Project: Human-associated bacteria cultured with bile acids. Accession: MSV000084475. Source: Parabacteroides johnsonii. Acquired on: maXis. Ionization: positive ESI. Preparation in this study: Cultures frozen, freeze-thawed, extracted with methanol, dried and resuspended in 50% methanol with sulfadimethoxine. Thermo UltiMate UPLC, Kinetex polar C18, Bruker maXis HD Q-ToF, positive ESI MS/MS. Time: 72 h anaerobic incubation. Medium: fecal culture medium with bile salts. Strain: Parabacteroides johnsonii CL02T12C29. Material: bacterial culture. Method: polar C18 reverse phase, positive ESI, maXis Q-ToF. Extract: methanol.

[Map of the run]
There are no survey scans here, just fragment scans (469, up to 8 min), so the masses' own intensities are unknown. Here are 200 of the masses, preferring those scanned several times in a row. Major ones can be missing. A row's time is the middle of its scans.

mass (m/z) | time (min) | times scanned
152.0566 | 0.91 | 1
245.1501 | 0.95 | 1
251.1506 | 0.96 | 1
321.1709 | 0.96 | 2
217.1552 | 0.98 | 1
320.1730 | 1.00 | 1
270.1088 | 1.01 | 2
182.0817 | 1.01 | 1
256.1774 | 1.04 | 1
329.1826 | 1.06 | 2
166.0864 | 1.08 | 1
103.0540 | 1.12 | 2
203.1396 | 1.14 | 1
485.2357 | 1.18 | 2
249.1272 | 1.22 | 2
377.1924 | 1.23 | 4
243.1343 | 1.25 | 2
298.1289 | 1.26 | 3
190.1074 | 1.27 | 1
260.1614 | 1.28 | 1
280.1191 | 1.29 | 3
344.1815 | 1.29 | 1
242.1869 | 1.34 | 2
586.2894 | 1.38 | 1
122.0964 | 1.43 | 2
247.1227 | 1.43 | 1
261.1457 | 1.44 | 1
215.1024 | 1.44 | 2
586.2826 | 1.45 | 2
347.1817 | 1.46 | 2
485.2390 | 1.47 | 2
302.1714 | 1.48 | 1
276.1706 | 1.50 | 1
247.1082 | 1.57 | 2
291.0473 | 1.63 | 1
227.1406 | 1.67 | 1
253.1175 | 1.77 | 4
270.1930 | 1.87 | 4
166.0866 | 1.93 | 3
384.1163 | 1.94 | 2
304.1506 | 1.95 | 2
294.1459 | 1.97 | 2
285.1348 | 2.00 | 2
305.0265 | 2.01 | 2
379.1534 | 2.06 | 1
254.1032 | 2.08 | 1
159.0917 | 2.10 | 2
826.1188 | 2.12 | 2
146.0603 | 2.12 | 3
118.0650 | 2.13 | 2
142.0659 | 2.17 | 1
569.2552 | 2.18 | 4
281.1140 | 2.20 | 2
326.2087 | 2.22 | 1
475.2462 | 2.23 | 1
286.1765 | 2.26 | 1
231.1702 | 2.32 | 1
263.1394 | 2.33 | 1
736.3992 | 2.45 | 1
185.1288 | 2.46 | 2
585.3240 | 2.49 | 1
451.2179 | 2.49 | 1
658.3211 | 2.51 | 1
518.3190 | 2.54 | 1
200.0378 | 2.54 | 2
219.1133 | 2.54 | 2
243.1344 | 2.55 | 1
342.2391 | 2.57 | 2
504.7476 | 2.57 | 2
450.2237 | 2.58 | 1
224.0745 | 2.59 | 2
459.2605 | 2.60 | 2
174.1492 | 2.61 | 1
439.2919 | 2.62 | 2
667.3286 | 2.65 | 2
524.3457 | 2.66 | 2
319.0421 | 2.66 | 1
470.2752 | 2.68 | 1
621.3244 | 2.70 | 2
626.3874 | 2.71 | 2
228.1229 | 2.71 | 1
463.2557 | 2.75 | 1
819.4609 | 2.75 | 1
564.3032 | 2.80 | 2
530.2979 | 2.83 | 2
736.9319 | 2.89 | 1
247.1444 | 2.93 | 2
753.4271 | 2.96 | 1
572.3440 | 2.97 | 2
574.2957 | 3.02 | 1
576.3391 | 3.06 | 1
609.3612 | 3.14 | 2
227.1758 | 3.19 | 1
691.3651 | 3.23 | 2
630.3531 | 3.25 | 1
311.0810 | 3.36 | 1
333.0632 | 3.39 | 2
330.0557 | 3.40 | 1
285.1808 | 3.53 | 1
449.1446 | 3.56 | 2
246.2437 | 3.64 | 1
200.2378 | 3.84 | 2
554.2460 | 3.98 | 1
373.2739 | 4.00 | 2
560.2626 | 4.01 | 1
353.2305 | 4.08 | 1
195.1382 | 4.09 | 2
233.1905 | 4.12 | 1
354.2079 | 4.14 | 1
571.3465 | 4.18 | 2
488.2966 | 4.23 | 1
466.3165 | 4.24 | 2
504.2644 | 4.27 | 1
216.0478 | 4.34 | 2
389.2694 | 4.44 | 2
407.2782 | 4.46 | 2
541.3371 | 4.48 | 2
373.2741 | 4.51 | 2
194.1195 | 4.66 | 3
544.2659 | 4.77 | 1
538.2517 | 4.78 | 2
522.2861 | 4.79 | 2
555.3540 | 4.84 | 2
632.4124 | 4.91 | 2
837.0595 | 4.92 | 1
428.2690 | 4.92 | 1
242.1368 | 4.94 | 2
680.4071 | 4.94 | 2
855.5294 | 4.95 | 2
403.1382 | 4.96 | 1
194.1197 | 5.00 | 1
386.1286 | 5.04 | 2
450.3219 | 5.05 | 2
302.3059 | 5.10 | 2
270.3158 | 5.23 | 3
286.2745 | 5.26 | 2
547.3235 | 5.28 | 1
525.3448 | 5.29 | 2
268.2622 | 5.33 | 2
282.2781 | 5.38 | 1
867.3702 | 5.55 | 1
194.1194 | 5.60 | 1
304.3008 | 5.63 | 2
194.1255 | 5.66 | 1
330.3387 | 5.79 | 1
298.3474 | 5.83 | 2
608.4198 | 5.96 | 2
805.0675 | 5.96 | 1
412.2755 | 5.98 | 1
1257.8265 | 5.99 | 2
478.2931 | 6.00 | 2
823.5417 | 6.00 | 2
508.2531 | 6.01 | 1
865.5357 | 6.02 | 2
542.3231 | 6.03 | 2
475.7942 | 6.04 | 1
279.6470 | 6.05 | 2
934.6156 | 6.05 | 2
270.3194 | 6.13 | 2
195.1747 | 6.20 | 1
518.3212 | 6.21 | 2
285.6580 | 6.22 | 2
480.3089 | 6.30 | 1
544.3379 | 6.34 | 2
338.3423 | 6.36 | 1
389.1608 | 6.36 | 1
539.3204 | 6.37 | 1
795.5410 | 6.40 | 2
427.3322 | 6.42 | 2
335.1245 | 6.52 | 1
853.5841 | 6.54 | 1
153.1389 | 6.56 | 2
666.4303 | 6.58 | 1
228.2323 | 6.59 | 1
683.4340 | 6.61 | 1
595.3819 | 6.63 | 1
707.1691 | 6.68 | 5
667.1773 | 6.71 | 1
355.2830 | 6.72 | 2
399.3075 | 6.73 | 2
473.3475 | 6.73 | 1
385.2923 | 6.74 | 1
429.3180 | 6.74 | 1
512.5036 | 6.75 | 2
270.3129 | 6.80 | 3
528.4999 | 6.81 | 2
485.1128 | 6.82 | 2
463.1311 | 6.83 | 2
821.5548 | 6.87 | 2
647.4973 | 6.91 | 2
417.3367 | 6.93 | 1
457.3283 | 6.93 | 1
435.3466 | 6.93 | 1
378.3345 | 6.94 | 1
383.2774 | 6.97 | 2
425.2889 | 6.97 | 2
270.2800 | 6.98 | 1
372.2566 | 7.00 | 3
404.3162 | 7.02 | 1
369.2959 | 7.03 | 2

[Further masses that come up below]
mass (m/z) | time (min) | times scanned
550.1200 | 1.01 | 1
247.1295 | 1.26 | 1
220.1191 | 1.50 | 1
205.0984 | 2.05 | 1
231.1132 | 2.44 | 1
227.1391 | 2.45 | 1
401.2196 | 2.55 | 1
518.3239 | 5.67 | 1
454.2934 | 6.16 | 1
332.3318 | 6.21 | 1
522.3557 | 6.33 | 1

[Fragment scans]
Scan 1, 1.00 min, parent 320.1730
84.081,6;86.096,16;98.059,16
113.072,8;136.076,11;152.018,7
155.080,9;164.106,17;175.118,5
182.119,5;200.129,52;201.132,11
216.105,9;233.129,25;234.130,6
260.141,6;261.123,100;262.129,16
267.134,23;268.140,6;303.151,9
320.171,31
[M+H]+ of C15H21N5O3; a weak lead is N=C(N)NCCCC1NC(=O)C(Cc2ccc(O)cc2)NC1=O or something close to it. (p = 0.60).
Fragment ions: 84.081 = C5H10N+ | 86.096 = C5H12N+ | 98.059 = C5H8NO+ | 113.072 = C5H9N2O+ | 136.076 = C8H10NO+ | 164.106 = C10H14NO+ | 175.118 = C6H15N4O2+ | 200.129 = C10H18NO3+ | 261.123 = C14H17N2O3+ | 320.171 = C15H22N5O3+ (precursor)

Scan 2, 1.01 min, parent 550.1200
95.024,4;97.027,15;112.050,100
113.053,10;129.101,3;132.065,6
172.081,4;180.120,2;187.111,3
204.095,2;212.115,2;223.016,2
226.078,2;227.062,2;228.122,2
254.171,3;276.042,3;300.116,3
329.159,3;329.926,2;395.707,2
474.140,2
[M+H]+ of C18H24N5O13P; a weak lead is Nc1ccn(C2OC(COP(=O)(O)OC3C(O)C(CO)OC3n3ccc(=O)[nH]c3=O)C(O)C2O)c(=O)n1 or something close to it. (p = 0.51). Class: Pyrimidine nucleotides.
Fragment ions: 97.027 = C3H3N3O+• | 112.050 = C4H6N3O+ | 132.065 = C5H10NO3+

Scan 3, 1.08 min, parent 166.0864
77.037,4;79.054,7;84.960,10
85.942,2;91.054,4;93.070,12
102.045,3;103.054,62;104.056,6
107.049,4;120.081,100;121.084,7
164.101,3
Putatively Phenylalanine (C9H11NO2, [M+H]+): NC(Cc1ccccc1)C(=O)O. Belongs to Organic acids and derivatives > Carboxylic acids and derivatives.
Fragment ions: 79.054 = C6H7+ | 91.054 = C7H7+ benzyl/tropylium | 93.070 = C7H9+ | 103.054 = C8H7+ | 107.049 = C7H7O+ | 120.081 = C8H10N+ phenylalanine immonium

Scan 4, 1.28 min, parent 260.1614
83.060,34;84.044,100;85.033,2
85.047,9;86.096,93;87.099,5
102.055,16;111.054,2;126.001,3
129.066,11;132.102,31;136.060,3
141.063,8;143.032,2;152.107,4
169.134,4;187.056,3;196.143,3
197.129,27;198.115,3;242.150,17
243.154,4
[M+H]+ of C11H21N3O4; a weak lead is Gln-Leu, CC(C)CC(NC(=O)C(N)CCC(N)=O)C(=O)O or something close to it. (p = 0.53). Class: Carboxylic acids and derivatives.
Fragment ions: 83.060 = C4H7N2+ | 84.044 = C4H6NO+ | 86.096 = C5H12N+ | 102.055 = C4H8NO2+ | 129.066 = C5H9N2O2+ | 132.102 = C6H14NO2+ | 152.107 = C9H14NO+ | 197.129 = C10H17N2O2+ | 242.150 = C11H20N3O3+

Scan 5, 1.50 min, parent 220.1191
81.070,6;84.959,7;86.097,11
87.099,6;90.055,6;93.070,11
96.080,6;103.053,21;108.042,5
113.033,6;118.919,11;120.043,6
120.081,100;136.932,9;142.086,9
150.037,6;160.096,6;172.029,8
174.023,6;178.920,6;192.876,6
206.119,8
[M+H]+ of C9H17NO5; a weak lead is pantothenic acid, CC(C)(CO)C(O)C(=O)NCCC(=O)O or something close to it. A better scan would help confirm this. (p = 0.58).
Possible structures for C9H17NO5 [M+H]+ (probability): pantothenic acid, CC(C)(CO)C(O)C(=O)NCCC(=O)O 35% | something else 65%
Fragment ions: 81.070 = C6H9+ | 86.097 = C5H12N+ | 90.055 = C3H8NO2+ | 93.070 = C7H9+ | 96.080 = C6H10N+ | 103.053 = C8H7+ | 120.081 = C8H10N+ | 142.086 = C7H12NO2+ | 160.096 = C7H14NO3+

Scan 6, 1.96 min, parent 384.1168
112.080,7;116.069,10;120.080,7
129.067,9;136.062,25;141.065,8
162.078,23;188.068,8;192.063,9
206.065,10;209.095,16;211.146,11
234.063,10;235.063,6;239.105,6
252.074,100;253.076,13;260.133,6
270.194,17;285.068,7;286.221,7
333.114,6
[M+H]+ of C14H17N5O8; a weak lead is S-N6-succinyladenosine, O=C(O)CC(Nc1ncnc2c1ncn2C1OC(CO)C(O)C1O)C(=O)O or something close to it. (p = 0.64).
Possible structures for C14H17N5O8 [M+H]+ (probability): S-N6-succinyladenosine, O=C(O)CC(Nc1ncnc2c1ncn2C1OC(CO)C(O)C1O)C(=O)O 45% | something else 55%
Fragment ions: 120.080 = C8H10N+ | 136.062 = C5H6N5+ | 162.078 = C7H8N5+ | 206.065 = C7H12NO6+ | 209.095 = C13H11N3+• | 252.074 = C11H12N2O5+•

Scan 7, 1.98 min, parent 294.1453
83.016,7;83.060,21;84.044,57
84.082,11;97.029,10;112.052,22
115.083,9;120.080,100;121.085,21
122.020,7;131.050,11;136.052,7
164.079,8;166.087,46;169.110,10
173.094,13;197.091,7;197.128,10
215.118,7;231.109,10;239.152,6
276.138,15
[M+H]+ of C14H19N3O4; a weak lead is Gln-Phe, NC(=O)CCC(N)C(=O)NC(Cc1ccccc1)C(=O)O or something close to it. (p = 0.67). Class: Carboxylic acids and derivatives.
Fragment ions: 83.060 = C4H7N2+ | 84.044 = C4H6NO+ | 97.029 = C5H5O2+ | 120.080 = C8H10N+ | 131.050 = C9H7O+ | 173.094 = C10H11N3+• | 197.091 = C9H13N2O3+ | 197.128 = C10H17N2O2+ | 215.118 = C13H15N2O+

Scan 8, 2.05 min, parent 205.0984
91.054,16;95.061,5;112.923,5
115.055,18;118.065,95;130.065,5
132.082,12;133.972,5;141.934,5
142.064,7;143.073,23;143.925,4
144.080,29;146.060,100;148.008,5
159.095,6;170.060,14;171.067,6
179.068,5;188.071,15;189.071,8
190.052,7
C11H12N2O2, [M+H]+: Tryptophan or an isomer (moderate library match). c1(CC(N)C(=O)O)c[nH]c2ccccc12. Belongs to Indoles and derivatives.
Fragment ions: 91.054 = C7H7+ | 115.055 = C9H7+ | 118.065 = C8H8N+ | 130.065 = C9H8N+ | 142.064 = C10H8N+ | 143.073 = C10H9N+• | 146.060 = C9H8NO+ | 170.060 = C11H8NO+ | 188.071 = C11H10NO2+

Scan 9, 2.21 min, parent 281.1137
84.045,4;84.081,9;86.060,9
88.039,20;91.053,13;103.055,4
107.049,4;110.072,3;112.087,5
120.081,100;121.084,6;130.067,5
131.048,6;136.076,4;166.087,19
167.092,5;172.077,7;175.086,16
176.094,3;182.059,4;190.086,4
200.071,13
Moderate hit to Asp-Phe, NC(CC(=O)O)C(O)=NC(Cc1ccccc1)C(=O)O; C13H16N2O5 as [M+H]+. The formula is firmer than the structure. (Carboxylic acids and derivatives).
Fragment ions: 88.039 = C3H6NO2+ | 107.049 = C7H7O+ | 120.081 = C8H10N+ | 131.048 = C9H7O+ | 166.087 = C9H12NO2+ | 175.086 = C10H11N2O+ | 182.059 = C12H8NO+ | 190.086 = C11H12NO2+ | 200.071 = C12H10NO2+

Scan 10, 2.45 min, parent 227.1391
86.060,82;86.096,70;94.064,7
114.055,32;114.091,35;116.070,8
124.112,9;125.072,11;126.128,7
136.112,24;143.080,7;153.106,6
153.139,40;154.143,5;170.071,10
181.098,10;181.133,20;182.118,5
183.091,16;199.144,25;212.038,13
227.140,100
[M+H]+ of C11H18N2O3. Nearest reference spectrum cyclo(L-Leu-L-4-Hyp), CC(C)CC1NC(=O)C2CC(O)CN2C1=O; the fit is partial, so an isomer is as likely. Belongs to Carboxylic acids and derivatives.
Fragment ions: 86.060 = C4H8NO+ | 86.096 = C5H12N+ | 114.055 = C5H8NO2+ | 114.091 = C6H12NO+ | 124.112 = C8H14N+ | 136.112 = C9H14N+ | 143.080 = C6H11N2O2+ | 153.139 = C9H17N2+ | 181.133 = C10H17N2O+ | 182.118 = C10H16NO2+ | 199.144 = C10H19N2O2+ | 227.140 = C11H19N2O3+ (precursor)

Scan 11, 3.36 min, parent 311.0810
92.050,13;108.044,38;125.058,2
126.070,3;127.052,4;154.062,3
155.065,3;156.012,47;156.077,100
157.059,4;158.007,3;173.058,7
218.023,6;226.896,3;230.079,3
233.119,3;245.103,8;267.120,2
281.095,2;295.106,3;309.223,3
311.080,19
Level 3: C12H14N4O4S | [M+H]+ | Sulfadimethoxine or isomer | COc1cc(NS(=O)(=O)c2ccc(N)cc2)nc(OC)n1 The spectrum does not separate it from Sulfadoxine (COc1ncnc(NS(=O)(=O)c2ccc(N)cc2)c1OC). Compound class: Benzenoids / Benzene and substituted derivatives.
Fragment ions: 92.050 = C6H6N+ | 108.044 = C6H6NO+ | 154.062 = C6H8N3O2+ | 156.012 = C6H6NO2S+ | 156.077 = C6H10N3O2+ | 218.023 = C6H8N3O4S+ | 245.103 = C12H13N4O2+ | 311.080 = C12H15N4O4S+ (precursor)

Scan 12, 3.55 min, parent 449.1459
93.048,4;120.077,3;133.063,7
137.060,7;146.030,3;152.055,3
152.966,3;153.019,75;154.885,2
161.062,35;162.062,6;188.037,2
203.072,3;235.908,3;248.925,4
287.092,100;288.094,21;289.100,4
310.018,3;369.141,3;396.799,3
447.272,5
[M+H]+ of C22H24O10; a weak lead is Isosakuranin, COc1ccc(C2CC(=O)c3c(O)cc(OC4OC(CO)C(O)C(O)C4O)cc3O2)cc1 or something close to it. A better scan would help confirm this. (p = 0.59).
Possible structures for C22H24O10 [M+H]+ (probability): Isosakuranin, COc1ccc(C2CC(=O)c3c(O)cc(OC4OC(CO)C(O)C(O)C4O)cc3O2)cc1 19% | something else 81%
Fragment ions: 137.060 = C8H9O2+ | 153.019 = C7H5O4+ | 287.092 = C16H15O5+

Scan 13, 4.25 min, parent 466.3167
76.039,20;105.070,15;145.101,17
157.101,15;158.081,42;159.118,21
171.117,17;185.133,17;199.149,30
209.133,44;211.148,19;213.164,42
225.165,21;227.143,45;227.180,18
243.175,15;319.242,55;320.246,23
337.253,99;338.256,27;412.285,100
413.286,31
Neutral formula C26H43NO6 ([M+H]+); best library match glycocholic acid, SMILES CC(CCC(=O)NCC(=O)O)C1CCC2C3C(O)CC4CC(O)CCC4(C)C3CC(O)C12C. Compound class: Lipids and lipid-like molecules / Steroids and steroid derivatives.
Fragment ions: 105.070 = C8H9+ | 145.101 = C11H13+ | 157.101 = C12H13+ | 158.081 = C7H12NO3+ | 171.117 = C13H15+ | 185.133 = C14H17+ | 199.149 = C15H19+ | 209.133 = C16H17+ | 211.148 = C16H19+ | 213.164 = C16H21+ | 227.143 = C16H19O+ | 227.180 = C17H23+ | 319.242 = C24H31+ | 337.253 = C24H33O+ | 412.285 = C26H38NO3+

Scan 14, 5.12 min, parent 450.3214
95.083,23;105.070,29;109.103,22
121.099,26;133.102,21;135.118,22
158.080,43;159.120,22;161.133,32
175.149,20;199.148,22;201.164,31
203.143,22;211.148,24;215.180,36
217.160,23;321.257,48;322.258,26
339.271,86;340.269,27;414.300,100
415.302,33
Glycoursodeoxycholic acid, CC(CCC(=O)NCC(=O)O)C1CCC2C3C(O)CC4CC(O)CCC4(C)C3CCC12C or a close isomer (C26H43NO5, [M+H]+). (p = 0.96). Class: Steroids and steroid derivatives.
Possible structures for C26H43NO5 [M+H]+ (probability): Glycoursodeoxycholic acid, CC(CCC(=O)NCC(=O)O)C1CCC2C3C(O)CC4CC(O)CCC4(C)C3CCC12C 35% | glycodeoxycholic acid, CC(CCC(=O)NCC(=O)O)C1CCC2C3CCC4CC(O)CCC4(C)C3CC(O)C12C 10% | Glycohyodeoxycholic acid, CC(CCC(=O)NCC(=O)O)C1CCC2C3CC(O)C4CC(O)CCC4(C)C3CCC12C 5% | something else 50%
Fragment ions: 105.070 = C8H9+ | 133.102 = C10H13+ | 158.080 = C7H12NO3+ | 161.133 = C12H17+ | 199.148 = C15H19+ | 201.164 = C15H21+ | 203.143 = C14H19O+ | 211.148 = C16H19+ | 215.180 = C16H23+ | 321.257 = C24H33+ | 322.258 = C16H36NO5+ | 414.300 = C26H40NO3+

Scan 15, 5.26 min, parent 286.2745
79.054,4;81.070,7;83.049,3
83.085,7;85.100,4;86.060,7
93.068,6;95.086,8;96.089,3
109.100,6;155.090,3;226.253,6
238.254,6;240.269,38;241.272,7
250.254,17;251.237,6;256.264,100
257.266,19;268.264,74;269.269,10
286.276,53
[M+H]+ of C17H35NO2. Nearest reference: SPB 17:1;O2; the fit is partial. Class: sphingoid base.
Fragment ions: 240.269 = C16H34N+ | 250.254 = C17H32N+ | 256.264 = C16H34NO+ | 268.264 = C17H34NO+ | 286.276 = C17H36NO2+ (precursor)

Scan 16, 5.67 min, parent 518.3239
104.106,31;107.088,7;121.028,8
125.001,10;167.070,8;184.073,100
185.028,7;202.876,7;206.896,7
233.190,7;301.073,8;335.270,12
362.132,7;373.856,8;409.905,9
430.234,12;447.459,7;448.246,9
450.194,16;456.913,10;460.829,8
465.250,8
Fragments are those of a lysophosphatidylcholine. Mass fits LPC 18:3, C26H48NO7P, as [M+H]+.
Fragment ions: 104.106 = C5H14NO+ | 121.028 = C7H5O2+ | 167.070 = C9H11O3+ | 184.073 = C5H15NO4P+ | 233.190 = C16H25O+ | 335.270 = C18H40O3P+ | 430.234 = C21H37NO6P+ | 448.246 = C21H39NO7P+

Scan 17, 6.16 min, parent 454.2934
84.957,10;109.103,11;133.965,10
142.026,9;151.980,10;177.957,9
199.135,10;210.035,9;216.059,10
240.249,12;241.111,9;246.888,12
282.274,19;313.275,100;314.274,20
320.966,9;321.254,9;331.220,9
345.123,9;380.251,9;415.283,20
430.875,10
Fragments are those of a lysophosphatidylethanolamine. Mass fits LPE 16:0, C21H44NO7P, as [M+H]+.
Fragment ions: 142.026 = C2H9NO4P+ | 199.135 = C14H17N+• | 313.275 = C19H37O3+ | 321.254 = C17H38O3P+ | 415.283 = C19H44O7P+

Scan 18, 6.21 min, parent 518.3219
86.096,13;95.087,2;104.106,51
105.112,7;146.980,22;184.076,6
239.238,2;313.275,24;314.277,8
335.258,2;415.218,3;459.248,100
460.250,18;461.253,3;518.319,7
C24H50NO7P, [M+Na]+: LPC 16:0 or an isomer (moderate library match). Belongs to lysophosphatidylcholine.
Fragment ions: 86.096 = C5H12N+ | 104.106 = C5H14NO+ | 313.275 = C22H35N+• | 459.248 = C21H41NaO7P+ | 518.319 = C24H50NNaO7P+ (precursor)

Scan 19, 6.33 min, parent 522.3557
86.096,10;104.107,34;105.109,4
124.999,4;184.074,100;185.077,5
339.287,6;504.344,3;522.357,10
[M+H]+ of LPC 18:1, C26H52NO7P (rule-based lipid annotation).
Fragment ions: 86.096 = C5H12N+ | 104.107 = C5H14NO+ | 124.999 = C2H6O4P+ | 184.074 = C5H15NO4P+ | 522.357 = C26H53NO7P+ (precursor)

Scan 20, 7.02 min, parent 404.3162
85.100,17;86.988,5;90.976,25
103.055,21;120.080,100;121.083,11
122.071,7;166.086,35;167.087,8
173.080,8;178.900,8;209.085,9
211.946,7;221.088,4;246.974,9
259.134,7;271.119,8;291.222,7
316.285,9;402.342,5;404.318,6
Likely Phe-C16:0, CCCCCCCCCCCCCCCC(=O)NC(Cc1ccccc1)C(=O)O or a close isomer (C25H41NO3, [M+H]+). (p = 0.76). Class: Carboxylic acids and derivatives.
Possible structures for C25H41NO3 [M+H]+ (probability): Phe-C16:0, CCCCCCCCCCCCCCCC(=O)NC(Cc1ccccc1)C(=O)O 44% | something else 56%
Fragment ions: 103.055 = C8H7+ | 120.080 = C8H10N+ | 166.086 = C9H12NO2+ | 316.285 = C18H38NO3+ | 404.318 = C25H42NO3+ (precursor)

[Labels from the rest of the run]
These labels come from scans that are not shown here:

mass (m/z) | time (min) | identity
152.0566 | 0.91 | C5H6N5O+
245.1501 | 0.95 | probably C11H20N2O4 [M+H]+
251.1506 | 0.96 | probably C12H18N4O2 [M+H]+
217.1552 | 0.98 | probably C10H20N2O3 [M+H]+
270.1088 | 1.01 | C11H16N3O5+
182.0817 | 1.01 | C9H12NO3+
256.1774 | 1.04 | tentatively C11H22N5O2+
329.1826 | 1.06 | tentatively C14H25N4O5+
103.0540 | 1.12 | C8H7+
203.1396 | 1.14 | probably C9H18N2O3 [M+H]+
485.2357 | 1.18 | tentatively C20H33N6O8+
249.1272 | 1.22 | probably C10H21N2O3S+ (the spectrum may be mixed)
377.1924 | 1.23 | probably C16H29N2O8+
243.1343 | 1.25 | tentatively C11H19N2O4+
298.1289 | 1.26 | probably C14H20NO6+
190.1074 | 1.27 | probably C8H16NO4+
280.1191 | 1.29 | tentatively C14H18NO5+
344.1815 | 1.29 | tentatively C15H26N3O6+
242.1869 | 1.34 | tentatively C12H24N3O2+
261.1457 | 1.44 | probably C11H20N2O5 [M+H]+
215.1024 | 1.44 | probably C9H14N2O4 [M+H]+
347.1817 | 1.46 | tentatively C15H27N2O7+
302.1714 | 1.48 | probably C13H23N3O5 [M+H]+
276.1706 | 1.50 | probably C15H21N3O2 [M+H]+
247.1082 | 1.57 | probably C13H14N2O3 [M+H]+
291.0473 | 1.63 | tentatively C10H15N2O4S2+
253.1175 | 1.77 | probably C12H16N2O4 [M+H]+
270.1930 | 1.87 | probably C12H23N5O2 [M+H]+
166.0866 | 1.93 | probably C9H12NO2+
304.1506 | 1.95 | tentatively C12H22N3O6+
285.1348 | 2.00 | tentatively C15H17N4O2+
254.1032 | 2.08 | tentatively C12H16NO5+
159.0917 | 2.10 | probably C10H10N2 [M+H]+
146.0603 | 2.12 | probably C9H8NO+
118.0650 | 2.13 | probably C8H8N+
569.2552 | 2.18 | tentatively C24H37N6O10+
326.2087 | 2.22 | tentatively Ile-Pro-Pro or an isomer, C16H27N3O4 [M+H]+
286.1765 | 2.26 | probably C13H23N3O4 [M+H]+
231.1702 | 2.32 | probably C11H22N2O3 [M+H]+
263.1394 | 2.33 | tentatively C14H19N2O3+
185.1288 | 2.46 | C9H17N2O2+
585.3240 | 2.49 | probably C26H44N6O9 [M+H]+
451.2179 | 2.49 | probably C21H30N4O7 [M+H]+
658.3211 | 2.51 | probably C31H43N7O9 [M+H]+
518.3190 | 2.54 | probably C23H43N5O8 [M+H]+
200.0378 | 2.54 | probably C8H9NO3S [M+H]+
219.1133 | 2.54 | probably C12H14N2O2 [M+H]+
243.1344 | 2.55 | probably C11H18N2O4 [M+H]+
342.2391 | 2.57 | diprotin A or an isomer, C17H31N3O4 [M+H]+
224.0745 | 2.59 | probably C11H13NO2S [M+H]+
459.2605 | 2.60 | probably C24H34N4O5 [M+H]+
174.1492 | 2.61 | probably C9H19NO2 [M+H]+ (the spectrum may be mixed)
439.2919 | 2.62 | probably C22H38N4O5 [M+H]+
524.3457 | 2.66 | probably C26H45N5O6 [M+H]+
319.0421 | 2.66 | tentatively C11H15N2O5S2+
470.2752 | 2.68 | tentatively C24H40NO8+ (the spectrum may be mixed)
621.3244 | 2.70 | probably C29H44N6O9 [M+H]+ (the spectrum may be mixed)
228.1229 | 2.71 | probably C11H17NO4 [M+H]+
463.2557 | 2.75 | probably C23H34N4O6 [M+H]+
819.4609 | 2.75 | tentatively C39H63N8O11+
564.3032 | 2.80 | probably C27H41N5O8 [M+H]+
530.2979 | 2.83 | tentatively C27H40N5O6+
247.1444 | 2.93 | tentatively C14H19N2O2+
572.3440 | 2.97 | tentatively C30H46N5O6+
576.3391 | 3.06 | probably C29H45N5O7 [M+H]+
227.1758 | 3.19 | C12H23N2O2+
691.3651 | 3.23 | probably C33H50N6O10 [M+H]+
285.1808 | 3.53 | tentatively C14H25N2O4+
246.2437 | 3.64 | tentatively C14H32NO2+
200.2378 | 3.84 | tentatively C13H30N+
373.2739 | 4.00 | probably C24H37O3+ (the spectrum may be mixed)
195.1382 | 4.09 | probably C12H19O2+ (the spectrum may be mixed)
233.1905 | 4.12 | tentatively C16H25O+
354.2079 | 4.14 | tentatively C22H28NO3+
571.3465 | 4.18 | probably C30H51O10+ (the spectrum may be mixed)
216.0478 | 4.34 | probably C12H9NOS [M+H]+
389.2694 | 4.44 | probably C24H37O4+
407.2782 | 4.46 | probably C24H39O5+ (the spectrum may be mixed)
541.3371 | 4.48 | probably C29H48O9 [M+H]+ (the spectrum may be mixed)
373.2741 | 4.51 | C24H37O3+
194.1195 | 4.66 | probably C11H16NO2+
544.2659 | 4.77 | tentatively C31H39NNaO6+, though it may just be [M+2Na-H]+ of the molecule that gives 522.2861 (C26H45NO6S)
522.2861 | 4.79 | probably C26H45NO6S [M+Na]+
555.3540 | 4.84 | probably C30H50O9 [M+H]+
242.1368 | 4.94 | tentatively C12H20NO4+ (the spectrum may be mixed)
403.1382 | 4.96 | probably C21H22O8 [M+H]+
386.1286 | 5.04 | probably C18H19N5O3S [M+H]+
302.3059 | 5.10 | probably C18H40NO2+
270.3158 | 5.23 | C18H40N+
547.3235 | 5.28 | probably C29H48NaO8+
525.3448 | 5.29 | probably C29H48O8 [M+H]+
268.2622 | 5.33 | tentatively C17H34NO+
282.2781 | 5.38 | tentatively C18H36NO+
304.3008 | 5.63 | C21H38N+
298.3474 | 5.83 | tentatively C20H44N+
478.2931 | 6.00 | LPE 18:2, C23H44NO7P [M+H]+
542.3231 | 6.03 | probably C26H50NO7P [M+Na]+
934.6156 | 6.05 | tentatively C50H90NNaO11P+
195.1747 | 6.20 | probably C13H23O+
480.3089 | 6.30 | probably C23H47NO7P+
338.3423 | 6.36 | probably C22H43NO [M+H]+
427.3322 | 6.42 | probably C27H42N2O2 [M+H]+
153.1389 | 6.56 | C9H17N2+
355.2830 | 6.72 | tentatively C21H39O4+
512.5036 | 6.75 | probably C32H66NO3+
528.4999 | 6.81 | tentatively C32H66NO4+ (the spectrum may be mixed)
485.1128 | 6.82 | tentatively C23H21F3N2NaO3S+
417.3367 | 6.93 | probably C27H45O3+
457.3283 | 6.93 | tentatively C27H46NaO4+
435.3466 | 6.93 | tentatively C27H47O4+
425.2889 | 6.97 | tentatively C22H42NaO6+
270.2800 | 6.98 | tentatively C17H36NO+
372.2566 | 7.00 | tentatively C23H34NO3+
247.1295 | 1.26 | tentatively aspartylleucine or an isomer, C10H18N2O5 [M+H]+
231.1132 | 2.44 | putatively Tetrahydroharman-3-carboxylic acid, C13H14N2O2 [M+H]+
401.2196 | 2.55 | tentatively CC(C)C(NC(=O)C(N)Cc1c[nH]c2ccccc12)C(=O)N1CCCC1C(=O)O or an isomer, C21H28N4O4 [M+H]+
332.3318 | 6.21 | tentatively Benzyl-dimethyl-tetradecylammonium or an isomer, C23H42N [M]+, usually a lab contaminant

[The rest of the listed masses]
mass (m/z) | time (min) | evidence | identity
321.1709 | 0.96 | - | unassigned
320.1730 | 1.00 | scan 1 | tentatively N=C(N)NCCCC1NC(=O)C(Cc2ccc(O)cc2)NC1=O or an isomer, C15H21N5O3 [M+H]+
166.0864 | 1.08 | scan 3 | putatively Phenylalanine, C9H11NO2 [M+H]+
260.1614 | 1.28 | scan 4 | tentatively Gln-Leu or an isomer, C11H21N3O4 [M+H]+
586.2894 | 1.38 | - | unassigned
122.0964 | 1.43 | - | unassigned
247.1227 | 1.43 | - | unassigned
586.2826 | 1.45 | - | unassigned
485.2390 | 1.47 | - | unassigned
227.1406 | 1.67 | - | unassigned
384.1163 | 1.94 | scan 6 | tentatively S-N6-succinyladenosine or an isomer, C14H17N5O8 [M+H]+
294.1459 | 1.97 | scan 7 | tentatively Gln-Phe or an isomer, C14H19N3O4 [M+H]+
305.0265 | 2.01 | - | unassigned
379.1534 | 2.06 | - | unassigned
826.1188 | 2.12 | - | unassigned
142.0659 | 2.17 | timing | probably [M+H-NH3]+ of the molecule that gives 159.0917 (C10H10N2)
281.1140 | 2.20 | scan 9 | tentatively Asp-Phe or an isomer, C13H16N2O5 [M+H]+
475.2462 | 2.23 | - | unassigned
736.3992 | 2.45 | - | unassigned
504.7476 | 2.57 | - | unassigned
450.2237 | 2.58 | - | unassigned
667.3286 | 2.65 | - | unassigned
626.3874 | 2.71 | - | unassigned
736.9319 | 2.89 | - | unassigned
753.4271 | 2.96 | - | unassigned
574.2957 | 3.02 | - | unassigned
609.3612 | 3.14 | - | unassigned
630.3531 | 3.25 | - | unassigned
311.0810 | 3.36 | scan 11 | tentatively Sulfadimethoxine or an isomer, C12H14N4O4S [M+H]+, often an added standard
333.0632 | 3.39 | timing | probably [M+Na]+ of the molecule that gives 311.0810 (tentatively Sulfadimethoxine or an isomer), often an added standard
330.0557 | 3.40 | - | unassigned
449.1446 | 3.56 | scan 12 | tentatively Isosakuranin or an isomer, C22H24O10 [M+H]+
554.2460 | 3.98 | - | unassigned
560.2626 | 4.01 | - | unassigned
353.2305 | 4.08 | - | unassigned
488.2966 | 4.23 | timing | probably [M+Na]+ of the molecule that gives 466.3165 (putatively glycocholic acid)
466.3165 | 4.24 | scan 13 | putatively glycocholic acid, C26H43NO6 [M+H]+
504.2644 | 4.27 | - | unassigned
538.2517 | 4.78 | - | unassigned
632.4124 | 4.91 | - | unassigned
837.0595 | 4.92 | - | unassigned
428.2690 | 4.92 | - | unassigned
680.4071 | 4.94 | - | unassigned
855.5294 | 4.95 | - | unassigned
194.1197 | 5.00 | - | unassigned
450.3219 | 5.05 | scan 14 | Glycoursodeoxycholic acid or an isomer, C26H43NO5 [M+H]+
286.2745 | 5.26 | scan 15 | tentatively SPB 17:1;O2 or an isomer, C17H35NO2 [M+H]+
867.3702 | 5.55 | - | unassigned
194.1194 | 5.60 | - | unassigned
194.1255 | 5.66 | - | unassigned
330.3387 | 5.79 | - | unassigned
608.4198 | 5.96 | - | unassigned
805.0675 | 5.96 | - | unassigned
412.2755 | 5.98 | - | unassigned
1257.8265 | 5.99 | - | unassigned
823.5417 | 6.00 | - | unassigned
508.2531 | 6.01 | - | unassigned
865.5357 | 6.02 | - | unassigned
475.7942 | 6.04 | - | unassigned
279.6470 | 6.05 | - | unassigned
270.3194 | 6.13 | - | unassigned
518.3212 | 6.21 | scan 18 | tentatively LPC 16:0 or an isomer, C24H50NO7P [M+Na]+
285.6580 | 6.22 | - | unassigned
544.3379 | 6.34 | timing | probably [M+Na]+ of the molecule that gives 522.3557 (LPC 18:1)
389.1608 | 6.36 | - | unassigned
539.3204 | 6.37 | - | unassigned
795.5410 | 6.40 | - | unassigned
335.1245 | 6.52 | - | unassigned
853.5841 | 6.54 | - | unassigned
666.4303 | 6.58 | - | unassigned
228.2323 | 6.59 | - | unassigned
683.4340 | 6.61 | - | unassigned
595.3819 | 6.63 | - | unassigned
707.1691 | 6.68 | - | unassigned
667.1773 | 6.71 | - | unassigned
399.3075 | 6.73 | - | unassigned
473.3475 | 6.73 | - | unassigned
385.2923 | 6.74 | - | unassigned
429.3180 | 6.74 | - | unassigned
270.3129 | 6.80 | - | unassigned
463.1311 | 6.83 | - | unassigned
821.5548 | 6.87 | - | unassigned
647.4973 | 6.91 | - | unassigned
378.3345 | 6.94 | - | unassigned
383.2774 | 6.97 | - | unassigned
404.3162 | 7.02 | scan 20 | likely Phe-C16:0 or an isomer, C25H41NO3 [M+H]+
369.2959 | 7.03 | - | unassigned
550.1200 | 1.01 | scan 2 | tentatively Nc1ccn(C2OC(COP(=O)(O)OC3C(O)C(CO)OC3n3ccc(=O)[nH]c3=O)C(O)C2O)c(=O)n1 or an isomer, C18H24N5O13P [M+H]+
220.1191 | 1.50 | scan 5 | tentatively pantothenic acid or an isomer, C9H17NO5 [M+H]+
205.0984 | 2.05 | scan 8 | tentatively Tryptophan or an isomer, C11H12N2O2 [M+H]+
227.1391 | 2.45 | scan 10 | tentatively cyclo(L-Leu-L-4-Hyp) or an isomer, C11H18N2O3 [M+H]+
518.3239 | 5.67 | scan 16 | LPC 18:3, C26H48NO7P [M+H]+
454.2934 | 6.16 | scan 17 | LPE 16:0, C21H44NO7P [M+H]+
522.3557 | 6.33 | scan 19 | LPC 18:1, C26H52NO7P [M+H]+

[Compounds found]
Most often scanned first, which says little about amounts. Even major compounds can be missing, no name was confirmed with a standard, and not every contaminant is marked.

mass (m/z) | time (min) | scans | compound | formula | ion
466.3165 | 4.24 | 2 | putatively glycocholic acid | C26H43NO6 | [M+H]+
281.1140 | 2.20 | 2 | tentatively Asp-Phe or an isomer | C13H16N2O5 | [M+H]+
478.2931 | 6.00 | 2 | LPE 18:2 | C23H44NO7P | [M+H]+
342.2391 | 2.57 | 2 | diprotin A or an isomer | C17H31N3O4 | [M+H]+
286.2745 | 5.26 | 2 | tentatively SPB 17:1;O2 or an isomer | C17H35NO2 | [M+H]+
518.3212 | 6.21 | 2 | tentatively LPC 16:0 or an isomer | C24H50NO7P | [M+Na]+
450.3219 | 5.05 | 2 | Glycoursodeoxycholic acid or an isomer | C26H43NO5 | [M+H]+
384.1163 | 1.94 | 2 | tentatively S-N6-succinyladenosine or an isomer | C14H17N5O8 | [M+H]+
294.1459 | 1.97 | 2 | tentatively Gln-Phe or an isomer | C14H19N3O4 | [M+H]+
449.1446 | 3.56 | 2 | tentatively Isosakuranin or an isomer | C22H24O10 | [M+H]+
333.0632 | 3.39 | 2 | tentatively Sulfadimethoxine or an isomer, often an added standard | C12H14N4O4S | probably [M+Na]+
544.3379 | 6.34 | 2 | LPC 18:1 | C26H52NO7P | probably [M+Na]+
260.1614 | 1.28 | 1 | tentatively Gln-Leu or an isomer | C11H21N3O4 | [M+H]+
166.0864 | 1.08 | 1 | putatively Phenylalanine | C9H11NO2 | [M+H]+
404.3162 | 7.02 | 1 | likely Phe-C16:0 or an isomer | C25H41NO3 | [M+H]+
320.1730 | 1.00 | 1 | tentatively N=C(N)NCCCC1NC(=O)C(Cc2ccc(O)cc2)NC1=O or an isomer | C15H21N5O3 | [M+H]+
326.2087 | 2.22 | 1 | tentatively Ile-Pro-Pro or an isomer | C16H27N3O4 | [M+H]+
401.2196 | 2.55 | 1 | tentatively CC(C)C(NC(=O)C(N)Cc1c[nH]c2ccccc12)C(=O)N1CCCC1C(=O)O or an isomer | C21H28N4O4 | [M+H]+
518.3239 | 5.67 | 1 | LPC 18:3 | C26H48NO7P | [M+H]+
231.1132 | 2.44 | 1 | putatively Tetrahydroharman-3-carboxylic acid | C13H14N2O2 | [M+H]+
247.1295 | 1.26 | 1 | tentatively aspartylleucine or an isomer | C10H18N2O5 | [M+H]+
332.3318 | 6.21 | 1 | tentatively Benzyl-dimethyl-tetradecylammonium or an isomer, usually a lab contaminant | C23H42N | [M]+
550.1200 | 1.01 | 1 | tentatively Nc1ccn(C2OC(COP(=O)(O)OC3C(O)C(CO)OC3n3ccc(=O)[nH]c3=O)C(O)C2O)c(=O)n1 or an isomer | C18H24N5O13P | [M+H]+
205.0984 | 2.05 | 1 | tentatively Tryptophan or an isomer | C11H12N2O2 | [M+H]+
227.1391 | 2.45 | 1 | tentatively cyclo(L-Leu-L-4-Hyp) or an isomer | C11H18N2O3 | [M+H]+
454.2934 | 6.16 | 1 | LPE 16:0 | C21H44NO7P | [M+H]+
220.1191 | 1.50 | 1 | tentatively pantothenic acid or an isomer | C9H17NO5 | [M+H]+